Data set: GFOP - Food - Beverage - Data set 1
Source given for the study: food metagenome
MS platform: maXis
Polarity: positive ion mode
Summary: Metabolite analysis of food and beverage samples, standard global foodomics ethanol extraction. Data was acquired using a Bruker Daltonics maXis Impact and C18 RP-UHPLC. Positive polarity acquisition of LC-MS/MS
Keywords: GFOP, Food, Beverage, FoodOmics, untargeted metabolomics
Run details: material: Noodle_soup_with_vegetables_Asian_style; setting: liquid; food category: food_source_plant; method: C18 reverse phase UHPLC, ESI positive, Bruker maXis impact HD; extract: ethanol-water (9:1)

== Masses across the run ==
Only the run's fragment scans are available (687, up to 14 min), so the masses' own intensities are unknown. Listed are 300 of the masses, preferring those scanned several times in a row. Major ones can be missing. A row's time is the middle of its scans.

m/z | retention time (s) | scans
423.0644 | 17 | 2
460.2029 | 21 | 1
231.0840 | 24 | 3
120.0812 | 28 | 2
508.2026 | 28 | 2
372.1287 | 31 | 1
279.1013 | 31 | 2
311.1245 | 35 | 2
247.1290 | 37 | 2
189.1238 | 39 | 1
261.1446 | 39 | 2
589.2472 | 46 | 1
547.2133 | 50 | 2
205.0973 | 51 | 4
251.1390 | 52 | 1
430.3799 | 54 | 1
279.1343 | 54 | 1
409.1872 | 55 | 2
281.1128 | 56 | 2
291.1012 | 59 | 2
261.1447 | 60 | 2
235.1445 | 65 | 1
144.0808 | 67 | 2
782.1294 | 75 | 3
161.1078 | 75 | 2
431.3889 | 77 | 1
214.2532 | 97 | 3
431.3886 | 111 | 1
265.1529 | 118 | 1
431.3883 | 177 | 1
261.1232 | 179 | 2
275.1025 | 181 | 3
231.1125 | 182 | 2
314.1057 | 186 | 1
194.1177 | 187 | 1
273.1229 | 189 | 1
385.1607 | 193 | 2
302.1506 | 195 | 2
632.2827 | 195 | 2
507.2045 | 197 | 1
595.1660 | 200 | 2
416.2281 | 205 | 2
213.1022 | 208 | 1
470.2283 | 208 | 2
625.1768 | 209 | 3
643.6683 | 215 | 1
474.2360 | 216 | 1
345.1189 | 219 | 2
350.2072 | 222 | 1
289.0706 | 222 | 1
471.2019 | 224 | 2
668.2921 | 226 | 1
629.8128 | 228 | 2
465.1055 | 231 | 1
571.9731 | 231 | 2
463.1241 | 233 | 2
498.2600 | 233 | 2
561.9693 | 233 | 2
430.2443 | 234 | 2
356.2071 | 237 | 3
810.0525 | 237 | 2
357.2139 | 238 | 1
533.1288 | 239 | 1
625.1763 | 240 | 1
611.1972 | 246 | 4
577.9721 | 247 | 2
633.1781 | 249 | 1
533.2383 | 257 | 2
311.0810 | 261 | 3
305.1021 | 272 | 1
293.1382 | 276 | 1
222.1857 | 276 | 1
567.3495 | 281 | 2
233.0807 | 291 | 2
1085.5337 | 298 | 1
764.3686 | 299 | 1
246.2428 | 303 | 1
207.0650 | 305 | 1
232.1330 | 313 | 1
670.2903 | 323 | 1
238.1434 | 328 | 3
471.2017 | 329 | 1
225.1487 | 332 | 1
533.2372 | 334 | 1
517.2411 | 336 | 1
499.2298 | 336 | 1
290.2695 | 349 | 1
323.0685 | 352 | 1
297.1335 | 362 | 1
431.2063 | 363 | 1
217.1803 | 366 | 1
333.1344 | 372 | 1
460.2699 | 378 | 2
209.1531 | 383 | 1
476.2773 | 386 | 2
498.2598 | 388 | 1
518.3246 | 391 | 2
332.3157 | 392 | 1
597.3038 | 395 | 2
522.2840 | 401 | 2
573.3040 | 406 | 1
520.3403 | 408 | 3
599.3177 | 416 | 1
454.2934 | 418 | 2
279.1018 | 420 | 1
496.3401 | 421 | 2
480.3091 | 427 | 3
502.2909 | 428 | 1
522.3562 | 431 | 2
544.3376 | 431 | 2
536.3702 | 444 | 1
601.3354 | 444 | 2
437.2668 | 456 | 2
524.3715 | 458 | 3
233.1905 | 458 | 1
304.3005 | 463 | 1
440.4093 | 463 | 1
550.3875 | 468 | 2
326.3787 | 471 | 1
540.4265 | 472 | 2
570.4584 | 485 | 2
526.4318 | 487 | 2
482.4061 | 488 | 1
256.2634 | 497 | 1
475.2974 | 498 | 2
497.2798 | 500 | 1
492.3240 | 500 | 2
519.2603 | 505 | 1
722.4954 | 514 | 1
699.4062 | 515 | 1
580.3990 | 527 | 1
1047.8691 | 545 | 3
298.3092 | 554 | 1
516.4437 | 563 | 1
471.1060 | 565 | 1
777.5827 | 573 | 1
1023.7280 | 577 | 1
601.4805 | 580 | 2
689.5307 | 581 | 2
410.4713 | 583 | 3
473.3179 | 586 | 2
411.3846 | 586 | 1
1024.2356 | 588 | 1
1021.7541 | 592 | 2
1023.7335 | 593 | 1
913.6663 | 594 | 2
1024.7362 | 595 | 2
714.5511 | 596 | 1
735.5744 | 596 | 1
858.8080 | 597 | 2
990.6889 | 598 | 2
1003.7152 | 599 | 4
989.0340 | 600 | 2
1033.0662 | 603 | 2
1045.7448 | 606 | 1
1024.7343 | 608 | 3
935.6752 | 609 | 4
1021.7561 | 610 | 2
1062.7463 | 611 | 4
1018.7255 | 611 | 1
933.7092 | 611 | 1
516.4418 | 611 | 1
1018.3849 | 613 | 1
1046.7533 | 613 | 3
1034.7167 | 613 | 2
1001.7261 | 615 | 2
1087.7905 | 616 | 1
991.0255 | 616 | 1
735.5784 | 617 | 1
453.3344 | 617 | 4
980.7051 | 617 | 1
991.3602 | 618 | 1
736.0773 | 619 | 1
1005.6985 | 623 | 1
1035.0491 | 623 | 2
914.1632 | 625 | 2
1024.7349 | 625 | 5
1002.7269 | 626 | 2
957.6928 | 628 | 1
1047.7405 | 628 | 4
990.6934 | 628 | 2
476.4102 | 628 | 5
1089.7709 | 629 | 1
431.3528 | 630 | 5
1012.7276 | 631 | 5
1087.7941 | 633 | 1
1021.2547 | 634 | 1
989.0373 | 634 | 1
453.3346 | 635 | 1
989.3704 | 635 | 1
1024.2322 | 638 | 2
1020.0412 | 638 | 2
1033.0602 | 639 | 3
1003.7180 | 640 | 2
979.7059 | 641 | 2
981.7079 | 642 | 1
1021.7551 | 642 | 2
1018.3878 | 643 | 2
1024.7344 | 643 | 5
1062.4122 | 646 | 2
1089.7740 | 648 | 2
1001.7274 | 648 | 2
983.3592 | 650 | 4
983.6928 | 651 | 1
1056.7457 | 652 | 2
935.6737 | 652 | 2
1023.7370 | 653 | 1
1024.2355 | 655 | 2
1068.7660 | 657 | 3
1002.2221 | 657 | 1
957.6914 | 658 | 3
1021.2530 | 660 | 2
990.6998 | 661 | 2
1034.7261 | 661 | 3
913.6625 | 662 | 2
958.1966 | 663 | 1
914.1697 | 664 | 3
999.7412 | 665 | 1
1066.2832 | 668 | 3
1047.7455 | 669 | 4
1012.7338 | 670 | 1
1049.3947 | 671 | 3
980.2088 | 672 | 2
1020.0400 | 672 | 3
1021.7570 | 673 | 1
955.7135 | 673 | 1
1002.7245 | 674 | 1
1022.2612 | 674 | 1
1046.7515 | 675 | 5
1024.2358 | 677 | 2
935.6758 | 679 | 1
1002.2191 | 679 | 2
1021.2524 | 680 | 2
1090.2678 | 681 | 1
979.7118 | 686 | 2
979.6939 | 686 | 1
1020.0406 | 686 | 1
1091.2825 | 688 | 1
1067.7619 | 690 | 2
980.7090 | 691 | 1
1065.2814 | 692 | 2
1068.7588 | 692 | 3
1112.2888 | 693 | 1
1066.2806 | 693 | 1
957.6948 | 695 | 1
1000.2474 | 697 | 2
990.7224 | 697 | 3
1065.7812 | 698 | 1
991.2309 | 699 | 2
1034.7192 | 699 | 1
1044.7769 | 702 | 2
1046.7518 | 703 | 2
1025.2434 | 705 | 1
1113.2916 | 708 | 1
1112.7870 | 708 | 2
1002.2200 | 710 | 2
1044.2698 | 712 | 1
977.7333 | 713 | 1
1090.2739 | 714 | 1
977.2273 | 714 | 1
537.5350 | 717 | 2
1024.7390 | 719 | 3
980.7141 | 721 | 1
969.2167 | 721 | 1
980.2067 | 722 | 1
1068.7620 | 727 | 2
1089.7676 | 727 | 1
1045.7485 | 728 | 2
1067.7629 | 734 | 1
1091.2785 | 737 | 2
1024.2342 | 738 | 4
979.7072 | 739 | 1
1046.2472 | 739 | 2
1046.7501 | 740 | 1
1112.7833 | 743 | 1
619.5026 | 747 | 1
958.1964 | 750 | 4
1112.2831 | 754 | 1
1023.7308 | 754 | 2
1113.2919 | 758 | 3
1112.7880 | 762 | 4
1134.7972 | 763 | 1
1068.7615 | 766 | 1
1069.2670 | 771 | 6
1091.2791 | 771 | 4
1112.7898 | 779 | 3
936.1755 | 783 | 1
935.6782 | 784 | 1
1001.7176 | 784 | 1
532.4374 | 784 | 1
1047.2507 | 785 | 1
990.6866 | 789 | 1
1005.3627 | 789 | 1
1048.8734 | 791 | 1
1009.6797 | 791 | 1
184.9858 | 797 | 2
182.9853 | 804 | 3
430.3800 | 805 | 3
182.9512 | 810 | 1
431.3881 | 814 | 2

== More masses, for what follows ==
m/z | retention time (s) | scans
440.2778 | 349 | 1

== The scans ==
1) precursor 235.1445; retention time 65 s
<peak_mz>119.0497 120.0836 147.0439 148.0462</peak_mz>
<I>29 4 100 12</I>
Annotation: Tentatively Coumaroyl putrescin, NCCCCNC(=O)C=Cc1ccc(O)cc1 (C13H18N2O2, [M+H]+). (p = 0.58). Likely class: Cinnamic acids and derivatives.
Candidates for C13H18N2O2 [M+H]+, with the chance of each: Coumaroyl putrescin, NCCCCNC(=O)C=Cc1ccc(O)cc1, p=0.58 | not listed, p=0.42

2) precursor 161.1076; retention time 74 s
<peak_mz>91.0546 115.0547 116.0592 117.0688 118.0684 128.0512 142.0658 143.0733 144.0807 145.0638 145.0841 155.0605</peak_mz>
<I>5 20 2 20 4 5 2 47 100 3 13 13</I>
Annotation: Fragment formulas: 144.0807 C10H10N+, 115.0547 C9H7+, 91.0546 C7H7+. [M+H]+ of C10H12N2, probably Tryptamine, NCCc1c[nH]c2ccccc12. (p = 0.83). Likely class: Indoles and derivatives.
Candidates for C10H12N2 [M+H]+, with the chance of each: Tryptamine, NCCc1c[nH]c2ccccc12, p=0.83 | not listed, p=0.17

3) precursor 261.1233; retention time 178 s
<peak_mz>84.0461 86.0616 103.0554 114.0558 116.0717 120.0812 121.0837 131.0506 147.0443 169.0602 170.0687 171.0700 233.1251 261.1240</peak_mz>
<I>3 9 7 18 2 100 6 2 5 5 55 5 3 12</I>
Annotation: Fragment formulas: 120.0812 C8H10N+, 114.0558 C5H8NO2+, 103.0554 C8H7+. [M+H]+ of C14H16N2O3. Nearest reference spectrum cyclo(Phe-4-Hyp), O=C1NC(Cc2ccccc2)C(=O)N2CC(O)CC12; the fit is partial, so an isomer is as likely. Class: Organic acids and derivatives / Carboxylic acids and derivatives.

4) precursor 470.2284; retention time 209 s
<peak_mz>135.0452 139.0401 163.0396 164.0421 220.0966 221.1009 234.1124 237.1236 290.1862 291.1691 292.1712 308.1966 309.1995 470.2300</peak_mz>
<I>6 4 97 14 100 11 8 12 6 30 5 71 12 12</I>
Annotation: [M+H]+ of C25H31N3O6; a weak lead is NCCCN(CCCCNC(=O)C=Cc1ccc(O)c(O)c1)C(=O)C=Cc1ccc(O)c(O)c1 or something close to it. (p = 0.52)

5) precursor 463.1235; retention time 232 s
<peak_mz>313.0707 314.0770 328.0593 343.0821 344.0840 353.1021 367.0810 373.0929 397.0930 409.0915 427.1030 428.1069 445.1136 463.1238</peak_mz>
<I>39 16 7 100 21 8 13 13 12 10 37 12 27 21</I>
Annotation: Level 3: C22H22O11 | [M+H]+ | Scoparin or isomer | COc1cc(-c2cc(=O)c3c(O)cc(O)c(C4OC(CO)C(O)C(O)C4O)c3o2)ccc1O Ambiguous: Isoscoparin (COc1cc(-c2cc(=O)c3c(O)c(C4OC(CO)C(O)C(O)C4O)c(O)cc3o2)ccc1O) fits too. Compound class: Phenylpropanoids and polyketides / Flavonoids.

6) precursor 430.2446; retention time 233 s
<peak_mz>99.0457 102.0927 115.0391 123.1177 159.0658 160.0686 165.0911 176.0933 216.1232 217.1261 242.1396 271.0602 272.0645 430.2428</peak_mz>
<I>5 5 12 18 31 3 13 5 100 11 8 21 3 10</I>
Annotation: Peaks explained: 216.1232 C10H18NO4+, 159.0658 C7H11O4+. [M+H]+ of C21H35NO8, probably COC(=O)CCC(=O)OCCN1C(C)(C)CC(OC(=O)CCC(=O)OC)CC1(C)C. (p = 0.77). Likely class: Carboxylic acids and derivatives.
Candidates for C21H35NO8 [M+H]+, with the chance of each: COC(=O)CCC(=O)OCCN1C(C)(C)CC(OC(=O)CCC(=O)OC)CC1(C)C, p=0.77 | not listed, p=0.23

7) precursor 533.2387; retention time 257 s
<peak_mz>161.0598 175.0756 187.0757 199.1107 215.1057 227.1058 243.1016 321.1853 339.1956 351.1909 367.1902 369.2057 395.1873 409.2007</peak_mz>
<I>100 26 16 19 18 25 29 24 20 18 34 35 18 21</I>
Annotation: [M+H]+ of C28H36O10; a weak lead is Nomilinic acid, CC(=O)OC(CC(=O)O)C1(C)C(C(C)(C)O)CC(=O)C2(C)C1CCC1(C)C(c3ccoc3)OC(=O)C3OC312 or something close to it. (p = 0.51).
Candidates for C28H36O10 [M+H]+, with the chance of each: Nomilinic acid, CC(=O)OC(CC(=O)O)C1(C)C(C(C)(C)O)CC(=O)C2(C)C1CCC1(C)C(c3ccoc3)OC(=O)C3OC312, p=0.46 | CC(=O)OC(C)(C)C1C(=O)CC2(C)C(CCC3(C)C(c4ccoc4)OC(=O)C4OC432)C1(C)C(O)CC(=O)O, p=0.06 | CC(=O)OC1CC2C(C)(C)OC(=O)CC(O)C2(C)C2C(O)CC3(C)C(c4ccoc4)OC(=O)C4OC43C12C, p=0.05 | not listed, p=0.43

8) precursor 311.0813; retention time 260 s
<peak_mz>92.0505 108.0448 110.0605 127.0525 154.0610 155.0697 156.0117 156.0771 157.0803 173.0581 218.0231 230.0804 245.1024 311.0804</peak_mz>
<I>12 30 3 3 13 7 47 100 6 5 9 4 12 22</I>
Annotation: Fragment formulas: 218.0231 C6H8N3O4S+, 156.0771 C6H10N3O2+, 156.0117 C6H6NO2S+, 154.0610 C6H8N3O2+, 108.0448 C6H6NO+, 92.0505 C6H6N+. [M+H]+ of C12H14N4O4S, probably Sulfadimethoxine, COc1cc(NS(=O)(=O)c2ccc(N)cc2)nc(OC)n1. (p = 0.79). Likely class: Benzene and substituted derivatives.
Candidates for C12H14N4O4S [M+H]+, with the chance of each: Sulfadimethoxine, COc1cc(NS(=O)(=O)c2ccc(N)cc2)nc(OC)n1, p=0.79 | sulphamoprine, COc1cc(OC)nc(NS(=O)(=O)c2ccc(N)cc2)n1, p=0.09 | Sulfadoxine, COc1ncnc(NS(=O)(=O)c2ccc(N)cc2)c1OC, p=0.05 | not listed, p=0.07

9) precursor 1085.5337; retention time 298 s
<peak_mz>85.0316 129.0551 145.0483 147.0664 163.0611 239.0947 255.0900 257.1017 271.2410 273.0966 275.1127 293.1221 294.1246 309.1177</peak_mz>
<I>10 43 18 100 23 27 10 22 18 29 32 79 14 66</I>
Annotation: Fragment formulas: 309.1177 C12H21O9+, 147.0664 C6H11O4+, 129.0551 C6H9O3+. Likely Capsianoside ii, C=CC(C)(CCC=C(C)CCC=C(C)CCC=C(C)COC1OC(C)C(O)C(OC2OC(COC3OC(C)C(O)C(O)C3O)C(O)C(O)C2O)C1O)OC1OC(CO)C(O)C(O)C1OC1OC(CO)C(O)C(O)C1O or a close isomer (C50H84O25, [M+H]+). (p = 0.75) Likely class: Prenol lipids.

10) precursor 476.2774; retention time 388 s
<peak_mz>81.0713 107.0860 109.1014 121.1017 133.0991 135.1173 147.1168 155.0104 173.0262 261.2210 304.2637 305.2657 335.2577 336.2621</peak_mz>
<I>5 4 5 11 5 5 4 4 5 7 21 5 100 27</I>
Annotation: Peaks explained: 335.2577 C21H35O3+, 304.2637 C20H34NO+, 261.2210 C18H29O+, 135.1173 C10H15+, 121.1017 C9H13+, 109.1014 C8H13+. Fragments are those of a lysophosphatidylethanolamine. Mass fits LPE 18:3, C23H42NO7P, as [M+H]+.

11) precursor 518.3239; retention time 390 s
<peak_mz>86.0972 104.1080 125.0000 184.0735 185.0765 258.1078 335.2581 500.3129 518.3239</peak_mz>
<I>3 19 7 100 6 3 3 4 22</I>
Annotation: lysophosphatidylcholine; LPC 18:3; C26H48NO7P; [M+H]+. The chain is known only by its carbons and double bonds.

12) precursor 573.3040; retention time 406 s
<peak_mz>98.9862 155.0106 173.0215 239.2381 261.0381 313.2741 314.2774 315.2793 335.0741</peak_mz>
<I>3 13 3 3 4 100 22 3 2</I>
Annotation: Fragments: 313.2741 C19H37O3+, 261.0381 C6H14O9P+, 155.0106 C3H8O5P+. Probably LPI 16:0, C25H49O12P, as [M+H]+. (p = 0.90)

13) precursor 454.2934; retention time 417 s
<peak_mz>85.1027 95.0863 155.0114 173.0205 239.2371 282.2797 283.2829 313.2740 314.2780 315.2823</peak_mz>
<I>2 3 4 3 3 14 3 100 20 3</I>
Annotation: [M+H]+ of LPE 16:0, C21H44NO7P (rule-based lipid annotation).

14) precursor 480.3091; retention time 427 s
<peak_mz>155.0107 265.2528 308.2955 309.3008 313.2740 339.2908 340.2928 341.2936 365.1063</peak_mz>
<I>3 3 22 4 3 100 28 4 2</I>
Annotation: Level 3: LPE 18:1 | C23H46NO7P | [M+H]+. Double-bond position and branching are not determined.

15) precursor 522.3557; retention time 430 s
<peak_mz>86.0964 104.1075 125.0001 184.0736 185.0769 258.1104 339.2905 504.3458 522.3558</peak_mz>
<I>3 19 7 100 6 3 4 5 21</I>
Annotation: LPC 18:1, C26H52NO7P, [M+H]+; lysophosphatidylcholine by its class-specific fragments.

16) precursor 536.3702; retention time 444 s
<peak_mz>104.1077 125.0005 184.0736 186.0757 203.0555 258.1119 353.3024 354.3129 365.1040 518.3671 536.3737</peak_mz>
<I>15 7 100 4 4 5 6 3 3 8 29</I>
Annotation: LPC 19:1, C27H54NO7P, [M+H]+; lysophosphatidylcholine by its class-specific fragments. The chain is known only by its carbons and double bonds.

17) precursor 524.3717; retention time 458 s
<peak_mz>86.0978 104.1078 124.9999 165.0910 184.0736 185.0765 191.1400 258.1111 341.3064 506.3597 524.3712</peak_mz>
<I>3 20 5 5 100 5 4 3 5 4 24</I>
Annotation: Peaks explained: 184.0736 C5H15NO4P+, 165.0910 C10H13O2+, 104.1078 C5H14NO+. Fragments are those of a lysophosphatidylcholine. Mass fits LPC 18:0, C26H54NO7P, as [M+H]+.

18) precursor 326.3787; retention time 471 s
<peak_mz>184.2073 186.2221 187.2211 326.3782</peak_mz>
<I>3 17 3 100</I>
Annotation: [M]+ of C22H48N: Didecyl-dimethylammonium, CCCCCCCCCC[N+](C)(C)CCCCCCCCCC, or an isomer much like it. (p = 0.96) Likely class: Organonitrogen compounds.

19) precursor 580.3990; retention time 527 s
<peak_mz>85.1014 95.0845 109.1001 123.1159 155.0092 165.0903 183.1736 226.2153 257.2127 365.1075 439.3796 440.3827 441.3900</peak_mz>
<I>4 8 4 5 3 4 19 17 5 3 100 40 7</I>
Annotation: Peaks explained: 439.3796 C27H51O4+, 257.2127 C15H29O3+. phosphatidylethanolamine; PE 24:0; C29H58NO8P; [M+H]+.

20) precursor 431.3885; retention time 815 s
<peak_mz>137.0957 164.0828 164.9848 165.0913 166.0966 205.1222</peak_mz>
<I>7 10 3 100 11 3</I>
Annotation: Peaks explained: 165.0913 C10H13O2+, 137.0957 C9H13O+. [M+H]+ of C29H50O2: alpha-Tocopherol, Cc1c(C)c2c(c(C)c1O)CCC(C)(CCCC(C)CCCC(C)CCCC(C)C)O2, or an isomer much like it. (p = 0.94) Likely class: Prenol lipids.

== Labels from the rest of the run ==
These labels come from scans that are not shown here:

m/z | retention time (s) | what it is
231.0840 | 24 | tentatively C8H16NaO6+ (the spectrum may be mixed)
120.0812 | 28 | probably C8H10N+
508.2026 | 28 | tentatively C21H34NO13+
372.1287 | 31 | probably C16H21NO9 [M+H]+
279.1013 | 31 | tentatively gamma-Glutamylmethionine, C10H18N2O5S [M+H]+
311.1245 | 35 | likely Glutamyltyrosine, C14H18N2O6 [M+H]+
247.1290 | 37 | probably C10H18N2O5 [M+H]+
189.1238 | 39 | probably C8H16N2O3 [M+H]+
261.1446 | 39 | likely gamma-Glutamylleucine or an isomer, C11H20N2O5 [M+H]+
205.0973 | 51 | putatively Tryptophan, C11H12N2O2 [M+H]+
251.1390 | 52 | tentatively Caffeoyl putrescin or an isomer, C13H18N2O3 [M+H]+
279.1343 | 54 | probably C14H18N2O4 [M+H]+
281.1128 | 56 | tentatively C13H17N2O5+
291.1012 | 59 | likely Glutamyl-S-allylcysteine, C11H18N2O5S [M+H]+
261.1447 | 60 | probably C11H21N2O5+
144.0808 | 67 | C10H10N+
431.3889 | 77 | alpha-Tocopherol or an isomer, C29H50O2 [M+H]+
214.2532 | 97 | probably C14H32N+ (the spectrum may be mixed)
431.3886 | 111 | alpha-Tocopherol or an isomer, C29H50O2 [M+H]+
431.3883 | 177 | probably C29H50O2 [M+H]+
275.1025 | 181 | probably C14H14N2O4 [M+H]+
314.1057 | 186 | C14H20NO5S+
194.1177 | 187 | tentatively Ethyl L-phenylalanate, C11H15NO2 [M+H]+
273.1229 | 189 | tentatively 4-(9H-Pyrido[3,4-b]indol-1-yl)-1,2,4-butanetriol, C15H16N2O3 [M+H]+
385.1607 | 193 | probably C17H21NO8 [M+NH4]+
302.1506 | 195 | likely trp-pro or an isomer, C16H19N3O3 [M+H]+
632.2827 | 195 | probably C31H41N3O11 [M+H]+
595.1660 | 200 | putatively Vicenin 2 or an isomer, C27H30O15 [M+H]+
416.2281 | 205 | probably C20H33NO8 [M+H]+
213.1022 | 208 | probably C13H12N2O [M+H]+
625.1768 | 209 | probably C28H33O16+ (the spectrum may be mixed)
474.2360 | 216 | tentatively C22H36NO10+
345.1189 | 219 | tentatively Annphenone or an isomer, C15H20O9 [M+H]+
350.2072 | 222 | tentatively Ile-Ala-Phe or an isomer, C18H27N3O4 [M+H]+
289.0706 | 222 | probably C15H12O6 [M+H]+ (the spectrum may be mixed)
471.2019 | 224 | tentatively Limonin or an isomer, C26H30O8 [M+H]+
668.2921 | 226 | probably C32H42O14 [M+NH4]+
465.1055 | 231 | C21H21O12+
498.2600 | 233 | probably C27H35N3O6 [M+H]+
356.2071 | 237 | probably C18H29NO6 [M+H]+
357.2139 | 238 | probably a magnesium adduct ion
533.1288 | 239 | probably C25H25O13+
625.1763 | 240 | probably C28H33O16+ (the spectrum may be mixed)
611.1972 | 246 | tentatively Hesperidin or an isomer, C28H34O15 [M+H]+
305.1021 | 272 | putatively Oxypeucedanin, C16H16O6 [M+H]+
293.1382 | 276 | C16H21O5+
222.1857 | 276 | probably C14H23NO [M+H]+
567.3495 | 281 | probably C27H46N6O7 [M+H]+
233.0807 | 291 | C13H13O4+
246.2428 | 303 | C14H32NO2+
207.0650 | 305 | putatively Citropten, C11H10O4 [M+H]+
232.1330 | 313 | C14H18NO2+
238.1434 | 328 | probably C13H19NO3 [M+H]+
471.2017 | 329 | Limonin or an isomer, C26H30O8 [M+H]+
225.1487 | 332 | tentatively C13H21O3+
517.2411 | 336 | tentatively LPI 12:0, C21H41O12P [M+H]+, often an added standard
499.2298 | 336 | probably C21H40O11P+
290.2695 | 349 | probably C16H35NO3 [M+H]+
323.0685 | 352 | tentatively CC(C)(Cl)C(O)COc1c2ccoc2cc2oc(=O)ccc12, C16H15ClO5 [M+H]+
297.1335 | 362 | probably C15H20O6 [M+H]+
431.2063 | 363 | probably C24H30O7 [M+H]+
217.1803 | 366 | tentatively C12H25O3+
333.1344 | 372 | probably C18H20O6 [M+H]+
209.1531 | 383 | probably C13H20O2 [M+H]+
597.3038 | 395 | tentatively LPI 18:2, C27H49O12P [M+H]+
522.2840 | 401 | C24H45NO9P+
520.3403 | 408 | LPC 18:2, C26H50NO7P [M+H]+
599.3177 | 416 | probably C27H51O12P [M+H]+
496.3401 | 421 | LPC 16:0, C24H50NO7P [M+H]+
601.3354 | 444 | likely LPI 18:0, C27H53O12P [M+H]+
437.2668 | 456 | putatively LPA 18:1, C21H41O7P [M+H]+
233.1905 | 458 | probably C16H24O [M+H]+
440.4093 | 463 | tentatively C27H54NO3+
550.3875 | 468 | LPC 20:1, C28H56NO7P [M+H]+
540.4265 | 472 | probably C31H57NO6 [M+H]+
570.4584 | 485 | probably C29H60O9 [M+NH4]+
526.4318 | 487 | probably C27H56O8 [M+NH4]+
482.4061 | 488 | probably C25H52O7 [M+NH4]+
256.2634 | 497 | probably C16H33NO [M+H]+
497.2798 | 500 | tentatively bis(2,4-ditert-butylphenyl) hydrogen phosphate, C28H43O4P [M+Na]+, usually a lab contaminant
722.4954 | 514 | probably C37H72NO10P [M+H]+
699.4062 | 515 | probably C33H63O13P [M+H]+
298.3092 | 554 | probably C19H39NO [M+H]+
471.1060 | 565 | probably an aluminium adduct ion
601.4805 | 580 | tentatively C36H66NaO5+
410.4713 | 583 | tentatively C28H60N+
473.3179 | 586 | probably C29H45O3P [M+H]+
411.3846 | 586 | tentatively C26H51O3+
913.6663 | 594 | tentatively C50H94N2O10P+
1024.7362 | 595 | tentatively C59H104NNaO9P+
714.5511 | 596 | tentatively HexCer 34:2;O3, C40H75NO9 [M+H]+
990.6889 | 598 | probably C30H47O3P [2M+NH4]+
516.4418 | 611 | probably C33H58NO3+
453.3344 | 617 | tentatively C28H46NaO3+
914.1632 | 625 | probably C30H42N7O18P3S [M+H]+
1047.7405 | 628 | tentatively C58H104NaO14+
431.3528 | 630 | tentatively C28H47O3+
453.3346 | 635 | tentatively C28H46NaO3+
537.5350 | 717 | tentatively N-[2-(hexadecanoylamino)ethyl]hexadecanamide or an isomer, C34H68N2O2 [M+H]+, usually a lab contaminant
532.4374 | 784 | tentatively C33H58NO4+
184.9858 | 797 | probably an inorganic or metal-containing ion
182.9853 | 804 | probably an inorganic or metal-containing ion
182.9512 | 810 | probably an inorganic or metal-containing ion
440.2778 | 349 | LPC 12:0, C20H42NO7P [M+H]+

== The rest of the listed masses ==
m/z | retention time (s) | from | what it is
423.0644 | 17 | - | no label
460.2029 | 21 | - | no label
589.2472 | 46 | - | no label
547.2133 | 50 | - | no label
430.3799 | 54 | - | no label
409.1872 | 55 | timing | probably [2M+H]+ of the molecule that gives 205.0973 (putatively Tryptophan)
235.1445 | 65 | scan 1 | tentatively Coumaroyl putrescin, C13H18N2O2 [M+H]+
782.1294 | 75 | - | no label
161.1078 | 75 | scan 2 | likely Tryptamine, C10H12N2 [M+H]+
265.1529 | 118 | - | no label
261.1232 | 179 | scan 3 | tentatively cyclo(Phe-4-Hyp) or an isomer, C14H16N2O3 [M+H]+
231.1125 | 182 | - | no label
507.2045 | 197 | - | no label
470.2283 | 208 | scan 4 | tentatively NCCCN(CCCCNC(=O)C=Cc1ccc(O)c(O)c1)C(=O)C=Cc1ccc(O)c(O)c1 or an isomer, C25H31N3O6 [M+H]+
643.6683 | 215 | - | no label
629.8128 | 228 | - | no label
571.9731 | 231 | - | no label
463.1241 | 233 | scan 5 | tentatively Scoparin or an isomer, C22H22O11 [M+H]+
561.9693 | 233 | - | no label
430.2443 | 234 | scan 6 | likely COC(=O)CCC(=O)OCCN1C(C)(C)CC(OC(=O)CCC(=O)OC)CC1(C)C, C21H35NO8 [M+H]+, usually a lab contaminant
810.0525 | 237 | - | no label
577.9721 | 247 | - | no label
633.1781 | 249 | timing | probably [M+Na]+ of the molecule that gives 611.1972 (tentatively Hesperidin or an isomer)
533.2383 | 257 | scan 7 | tentatively Nomilinic acid or an isomer, C28H36O10 [M+H]+
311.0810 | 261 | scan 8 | likely Sulfadimethoxine, C12H14N4O4S [M+H]+, often an added standard
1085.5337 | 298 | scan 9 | likely Capsianoside ii or an isomer, C50H84O25 [M+H]+
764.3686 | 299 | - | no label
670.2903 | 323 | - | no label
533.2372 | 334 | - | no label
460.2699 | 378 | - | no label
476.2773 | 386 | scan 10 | LPE 18:3, C23H42NO7P [M+H]+
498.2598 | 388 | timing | probably [M+Na]+ of the molecule that gives 476.2773 (LPE 18:3)
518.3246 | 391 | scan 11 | LPC 18:3, C26H48NO7P [M+H]+
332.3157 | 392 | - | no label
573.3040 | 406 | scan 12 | likely LPI 16:0, C25H49O12P [M+H]+
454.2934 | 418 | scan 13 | LPE 16:0, C21H44NO7P [M+H]+
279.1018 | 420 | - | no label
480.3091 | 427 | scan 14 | LPE 18:1, C23H46NO7P [M+H]+
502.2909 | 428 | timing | probably [M+Na]+ of the molecule that gives 480.3091 (LPE 18:1)
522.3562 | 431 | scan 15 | LPC 18:1, C26H52NO7P [M+H]+
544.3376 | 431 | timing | probably [M+Na]+ of the molecule that gives 522.3562 (LPC 18:1)
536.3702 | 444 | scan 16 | LPC 19:1, C27H54NO7P [M+H]+
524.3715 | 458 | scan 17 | LPC 18:0, C26H54NO7P [M+H]+
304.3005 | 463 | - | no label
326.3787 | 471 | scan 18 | Didecyl-dimethylammonium or an isomer, C22H48N [M]+, usually a lab contaminant
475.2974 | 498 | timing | probably [M+H]+ of the molecule that gives 497.2798 (C28H43O4P), usually a lab contaminant
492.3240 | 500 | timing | probably [M+NH4]+ of the molecule that gives 497.2798 (C28H43O4P), usually a lab contaminant
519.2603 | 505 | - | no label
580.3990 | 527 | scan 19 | PE 24:0, C29H58NO8P [M+H]+
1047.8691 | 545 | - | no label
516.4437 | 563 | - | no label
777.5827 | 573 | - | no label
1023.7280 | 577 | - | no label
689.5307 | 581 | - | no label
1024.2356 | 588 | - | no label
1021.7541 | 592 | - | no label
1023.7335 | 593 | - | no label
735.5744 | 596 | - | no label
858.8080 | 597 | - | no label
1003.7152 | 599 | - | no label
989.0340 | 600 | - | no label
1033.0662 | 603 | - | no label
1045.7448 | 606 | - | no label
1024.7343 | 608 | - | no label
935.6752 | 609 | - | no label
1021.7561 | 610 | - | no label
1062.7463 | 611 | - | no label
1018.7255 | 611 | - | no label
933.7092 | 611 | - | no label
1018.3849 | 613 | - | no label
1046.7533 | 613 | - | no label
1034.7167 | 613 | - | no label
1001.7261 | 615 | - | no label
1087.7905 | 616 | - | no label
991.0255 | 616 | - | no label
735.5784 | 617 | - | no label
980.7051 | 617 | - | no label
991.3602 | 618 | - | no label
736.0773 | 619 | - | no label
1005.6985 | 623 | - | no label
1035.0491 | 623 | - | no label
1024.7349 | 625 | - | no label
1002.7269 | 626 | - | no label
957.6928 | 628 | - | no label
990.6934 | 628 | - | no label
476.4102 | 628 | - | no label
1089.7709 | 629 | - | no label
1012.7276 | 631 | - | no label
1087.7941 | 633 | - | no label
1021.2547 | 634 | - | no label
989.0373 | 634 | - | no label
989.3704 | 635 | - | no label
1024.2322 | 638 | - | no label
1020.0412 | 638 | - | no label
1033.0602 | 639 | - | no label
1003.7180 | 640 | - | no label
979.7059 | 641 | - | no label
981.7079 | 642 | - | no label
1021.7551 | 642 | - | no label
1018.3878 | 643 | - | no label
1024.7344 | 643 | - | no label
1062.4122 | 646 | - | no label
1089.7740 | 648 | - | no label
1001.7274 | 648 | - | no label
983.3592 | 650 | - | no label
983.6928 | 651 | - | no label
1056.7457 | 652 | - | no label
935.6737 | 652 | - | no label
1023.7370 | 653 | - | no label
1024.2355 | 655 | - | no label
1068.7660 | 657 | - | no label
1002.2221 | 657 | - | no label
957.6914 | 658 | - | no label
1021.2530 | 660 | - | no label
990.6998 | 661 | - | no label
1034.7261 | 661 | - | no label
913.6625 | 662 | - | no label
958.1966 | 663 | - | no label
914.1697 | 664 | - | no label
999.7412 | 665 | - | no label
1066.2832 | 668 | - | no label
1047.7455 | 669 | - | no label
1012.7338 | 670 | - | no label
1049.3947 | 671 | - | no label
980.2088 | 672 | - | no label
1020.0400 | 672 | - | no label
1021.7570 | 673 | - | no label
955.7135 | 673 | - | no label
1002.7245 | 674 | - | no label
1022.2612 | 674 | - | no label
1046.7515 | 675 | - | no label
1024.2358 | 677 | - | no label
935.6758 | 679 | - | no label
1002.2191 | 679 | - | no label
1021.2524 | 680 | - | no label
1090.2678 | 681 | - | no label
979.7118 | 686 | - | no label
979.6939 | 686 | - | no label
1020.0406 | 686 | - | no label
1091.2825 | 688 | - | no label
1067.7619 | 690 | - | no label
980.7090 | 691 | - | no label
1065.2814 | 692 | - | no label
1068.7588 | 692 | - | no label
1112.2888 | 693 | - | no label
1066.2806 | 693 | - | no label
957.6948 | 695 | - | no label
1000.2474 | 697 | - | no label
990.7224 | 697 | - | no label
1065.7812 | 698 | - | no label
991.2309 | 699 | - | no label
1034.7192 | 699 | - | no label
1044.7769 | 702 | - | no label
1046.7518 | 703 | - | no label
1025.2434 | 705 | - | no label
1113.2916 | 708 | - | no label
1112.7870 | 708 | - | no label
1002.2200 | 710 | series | probably an ethoxylated polymer, in a series with steps of C2H4O
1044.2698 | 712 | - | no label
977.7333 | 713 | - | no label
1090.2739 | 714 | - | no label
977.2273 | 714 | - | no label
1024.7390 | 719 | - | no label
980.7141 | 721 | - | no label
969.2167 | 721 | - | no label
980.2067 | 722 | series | probably an ethoxylated polymer, in a series with steps of C2H4O
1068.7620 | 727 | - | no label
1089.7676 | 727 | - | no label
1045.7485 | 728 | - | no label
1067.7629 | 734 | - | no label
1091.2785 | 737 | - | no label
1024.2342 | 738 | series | probably an ethoxylated polymer, in a series with steps of C2H4O
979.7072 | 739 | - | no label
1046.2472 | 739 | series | probably an ethoxylated polymer, in a series with steps of C2H4O
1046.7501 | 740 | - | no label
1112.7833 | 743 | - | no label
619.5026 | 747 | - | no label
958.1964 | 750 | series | probably an ethoxylated polymer, in a series with steps of C2H4O
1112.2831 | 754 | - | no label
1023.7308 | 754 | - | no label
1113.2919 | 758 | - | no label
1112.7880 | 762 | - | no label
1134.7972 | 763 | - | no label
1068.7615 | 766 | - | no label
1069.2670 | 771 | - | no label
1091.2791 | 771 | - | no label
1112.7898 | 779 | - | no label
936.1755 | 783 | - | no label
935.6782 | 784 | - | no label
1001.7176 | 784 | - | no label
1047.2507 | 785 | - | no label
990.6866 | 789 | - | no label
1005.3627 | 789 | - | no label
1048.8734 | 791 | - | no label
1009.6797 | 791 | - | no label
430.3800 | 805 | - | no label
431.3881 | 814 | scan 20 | alpha-Tocopherol or an isomer, C29H50O2 [M+H]+

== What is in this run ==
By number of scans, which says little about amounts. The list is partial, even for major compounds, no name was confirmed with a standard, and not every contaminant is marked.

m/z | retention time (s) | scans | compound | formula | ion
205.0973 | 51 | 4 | putatively Tryptophan | C11H12N2O2 | [M+H]+
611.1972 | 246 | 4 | tentatively Hesperidin or an isomer | C28H34O15 | [M+H]+
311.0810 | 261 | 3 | likely Sulfadimethoxine, often an added standard | C12H14N4O4S | [M+H]+
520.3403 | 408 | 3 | LPC 18:2 | C26H50NO7P | [M+H]+
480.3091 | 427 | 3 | LPE 18:1 | C23H46NO7P | [M+H]+
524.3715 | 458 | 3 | LPC 18:0 | C26H54NO7P | [M+H]+
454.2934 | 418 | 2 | LPE 16:0 | C21H44NO7P | [M+H]+
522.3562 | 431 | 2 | LPC 18:1 | C26H52NO7P | [M+H]+
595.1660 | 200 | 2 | putatively Vicenin 2 or an isomer | C27H30O15 | [M+H]+
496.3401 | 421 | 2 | LPC 16:0 | C24H50NO7P | [M+H]+
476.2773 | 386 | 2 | LPE 18:3 | C23H42NO7P | [M+H]+
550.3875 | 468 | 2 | LPC 20:1 | C28H56NO7P | [M+H]+
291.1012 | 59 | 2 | likely Glutamyl-S-allylcysteine | C11H18N2O5S | [M+H]+
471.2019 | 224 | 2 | tentatively Limonin or an isomer | C26H30O8 | [M+H]+
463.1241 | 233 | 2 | tentatively Scoparin or an isomer | C22H22O11 | [M+H]+
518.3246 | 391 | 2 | LPC 18:3 | C26H48NO7P | [M+H]+
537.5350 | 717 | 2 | tentatively N-[2-(hexadecanoylamino)ethyl]hexadecanamide or an isomer, usually a lab contaminant | C34H68N2O2 | [M+H]+
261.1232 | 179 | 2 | tentatively cyclo(Phe-4-Hyp) or an isomer | C14H16N2O3 | [M+H]+
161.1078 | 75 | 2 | likely Tryptamine | C10H12N2 | [M+H]+
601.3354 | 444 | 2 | likely LPI 18:0 | C27H53O12P | [M+H]+
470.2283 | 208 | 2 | tentatively NCCCN(CCCCNC(=O)C=Cc1ccc(O)c(O)c1)C(=O)C=Cc1ccc(O)c(O)c1 or an isomer | C25H31N3O6 | [M+H]+
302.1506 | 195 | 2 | likely trp-pro or an isomer | C16H19N3O3 | [M+H]+
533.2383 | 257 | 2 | tentatively Nomilinic acid or an isomer | C28H36O10 | [M+H]+
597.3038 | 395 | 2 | tentatively LPI 18:2 | C27H49O12P | [M+H]+
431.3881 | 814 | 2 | alpha-Tocopherol or an isomer | C29H50O2 | [M+H]+
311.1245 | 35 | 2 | likely Glutamyltyrosine | C14H18N2O6 | [M+H]+
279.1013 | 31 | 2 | tentatively gamma-Glutamylmethionine | C10H18N2O5S | [M+H]+
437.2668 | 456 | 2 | putatively LPA 18:1 | C21H41O7P | [M+H]+
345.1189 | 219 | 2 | tentatively Annphenone or an isomer | C15H20O9 | [M+H]+
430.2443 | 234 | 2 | likely COC(=O)CCC(=O)OCCN1C(C)(C)CC(OC(=O)CCC(=O)OC)CC1(C)C, usually a lab contaminant | C21H35NO8 | [M+H]+
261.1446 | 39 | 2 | likely gamma-Glutamylleucine or an isomer | C11H20N2O5 | [M+H]+
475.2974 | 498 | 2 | tentatively bis(2,4-ditert-butylphenyl) hydrogen phosphate, usually a lab contaminant | C28H43O4P | probably [M+H]+
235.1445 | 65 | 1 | tentatively Coumaroyl putrescin | C13H18N2O2 | [M+H]+
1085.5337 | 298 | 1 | likely Capsianoside ii or an isomer | C50H84O25 | [M+H]+
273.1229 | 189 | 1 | tentatively 4-(9H-Pyrido[3,4-b]indol-1-yl)-1,2,4-butanetriol | C15H16N2O3 | [M+H]+
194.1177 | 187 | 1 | tentatively Ethyl L-phenylalanate | C11H15NO2 | [M+H]+
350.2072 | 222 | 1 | tentatively Ile-Ala-Phe or an isomer | C18H27N3O4 | [M+H]+
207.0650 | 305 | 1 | putatively Citropten | C11H10O4 | [M+H]+
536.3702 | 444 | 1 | LPC 19:1 | C27H54NO7P | [M+H]+
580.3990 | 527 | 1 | PE 24:0 | C29H58NO8P | [M+H]+
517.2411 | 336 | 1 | tentatively LPI 12:0, often an added standard | C21H41O12P | [M+H]+
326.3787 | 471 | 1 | Didecyl-dimethylammonium or an isomer, usually a lab contaminant | C22H48N | [M]+
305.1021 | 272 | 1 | putatively Oxypeucedanin | C16H16O6 | [M+H]+
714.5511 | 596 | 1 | tentatively HexCer 34:2;O3 | C40H75NO9 | [M+H]+
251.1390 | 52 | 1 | tentatively Caffeoyl putrescin or an isomer | C13H18N2O3 | [M+H]+
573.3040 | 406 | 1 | likely LPI 16:0 | C25H49O12P | [M+H]+
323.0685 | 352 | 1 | tentatively CC(C)(Cl)C(O)COc1c2ccoc2cc2oc(=O)ccc12 | C16H15ClO5 | [M+H]+
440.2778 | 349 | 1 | LPC 12:0 | C20H42NO7P | [M+H]+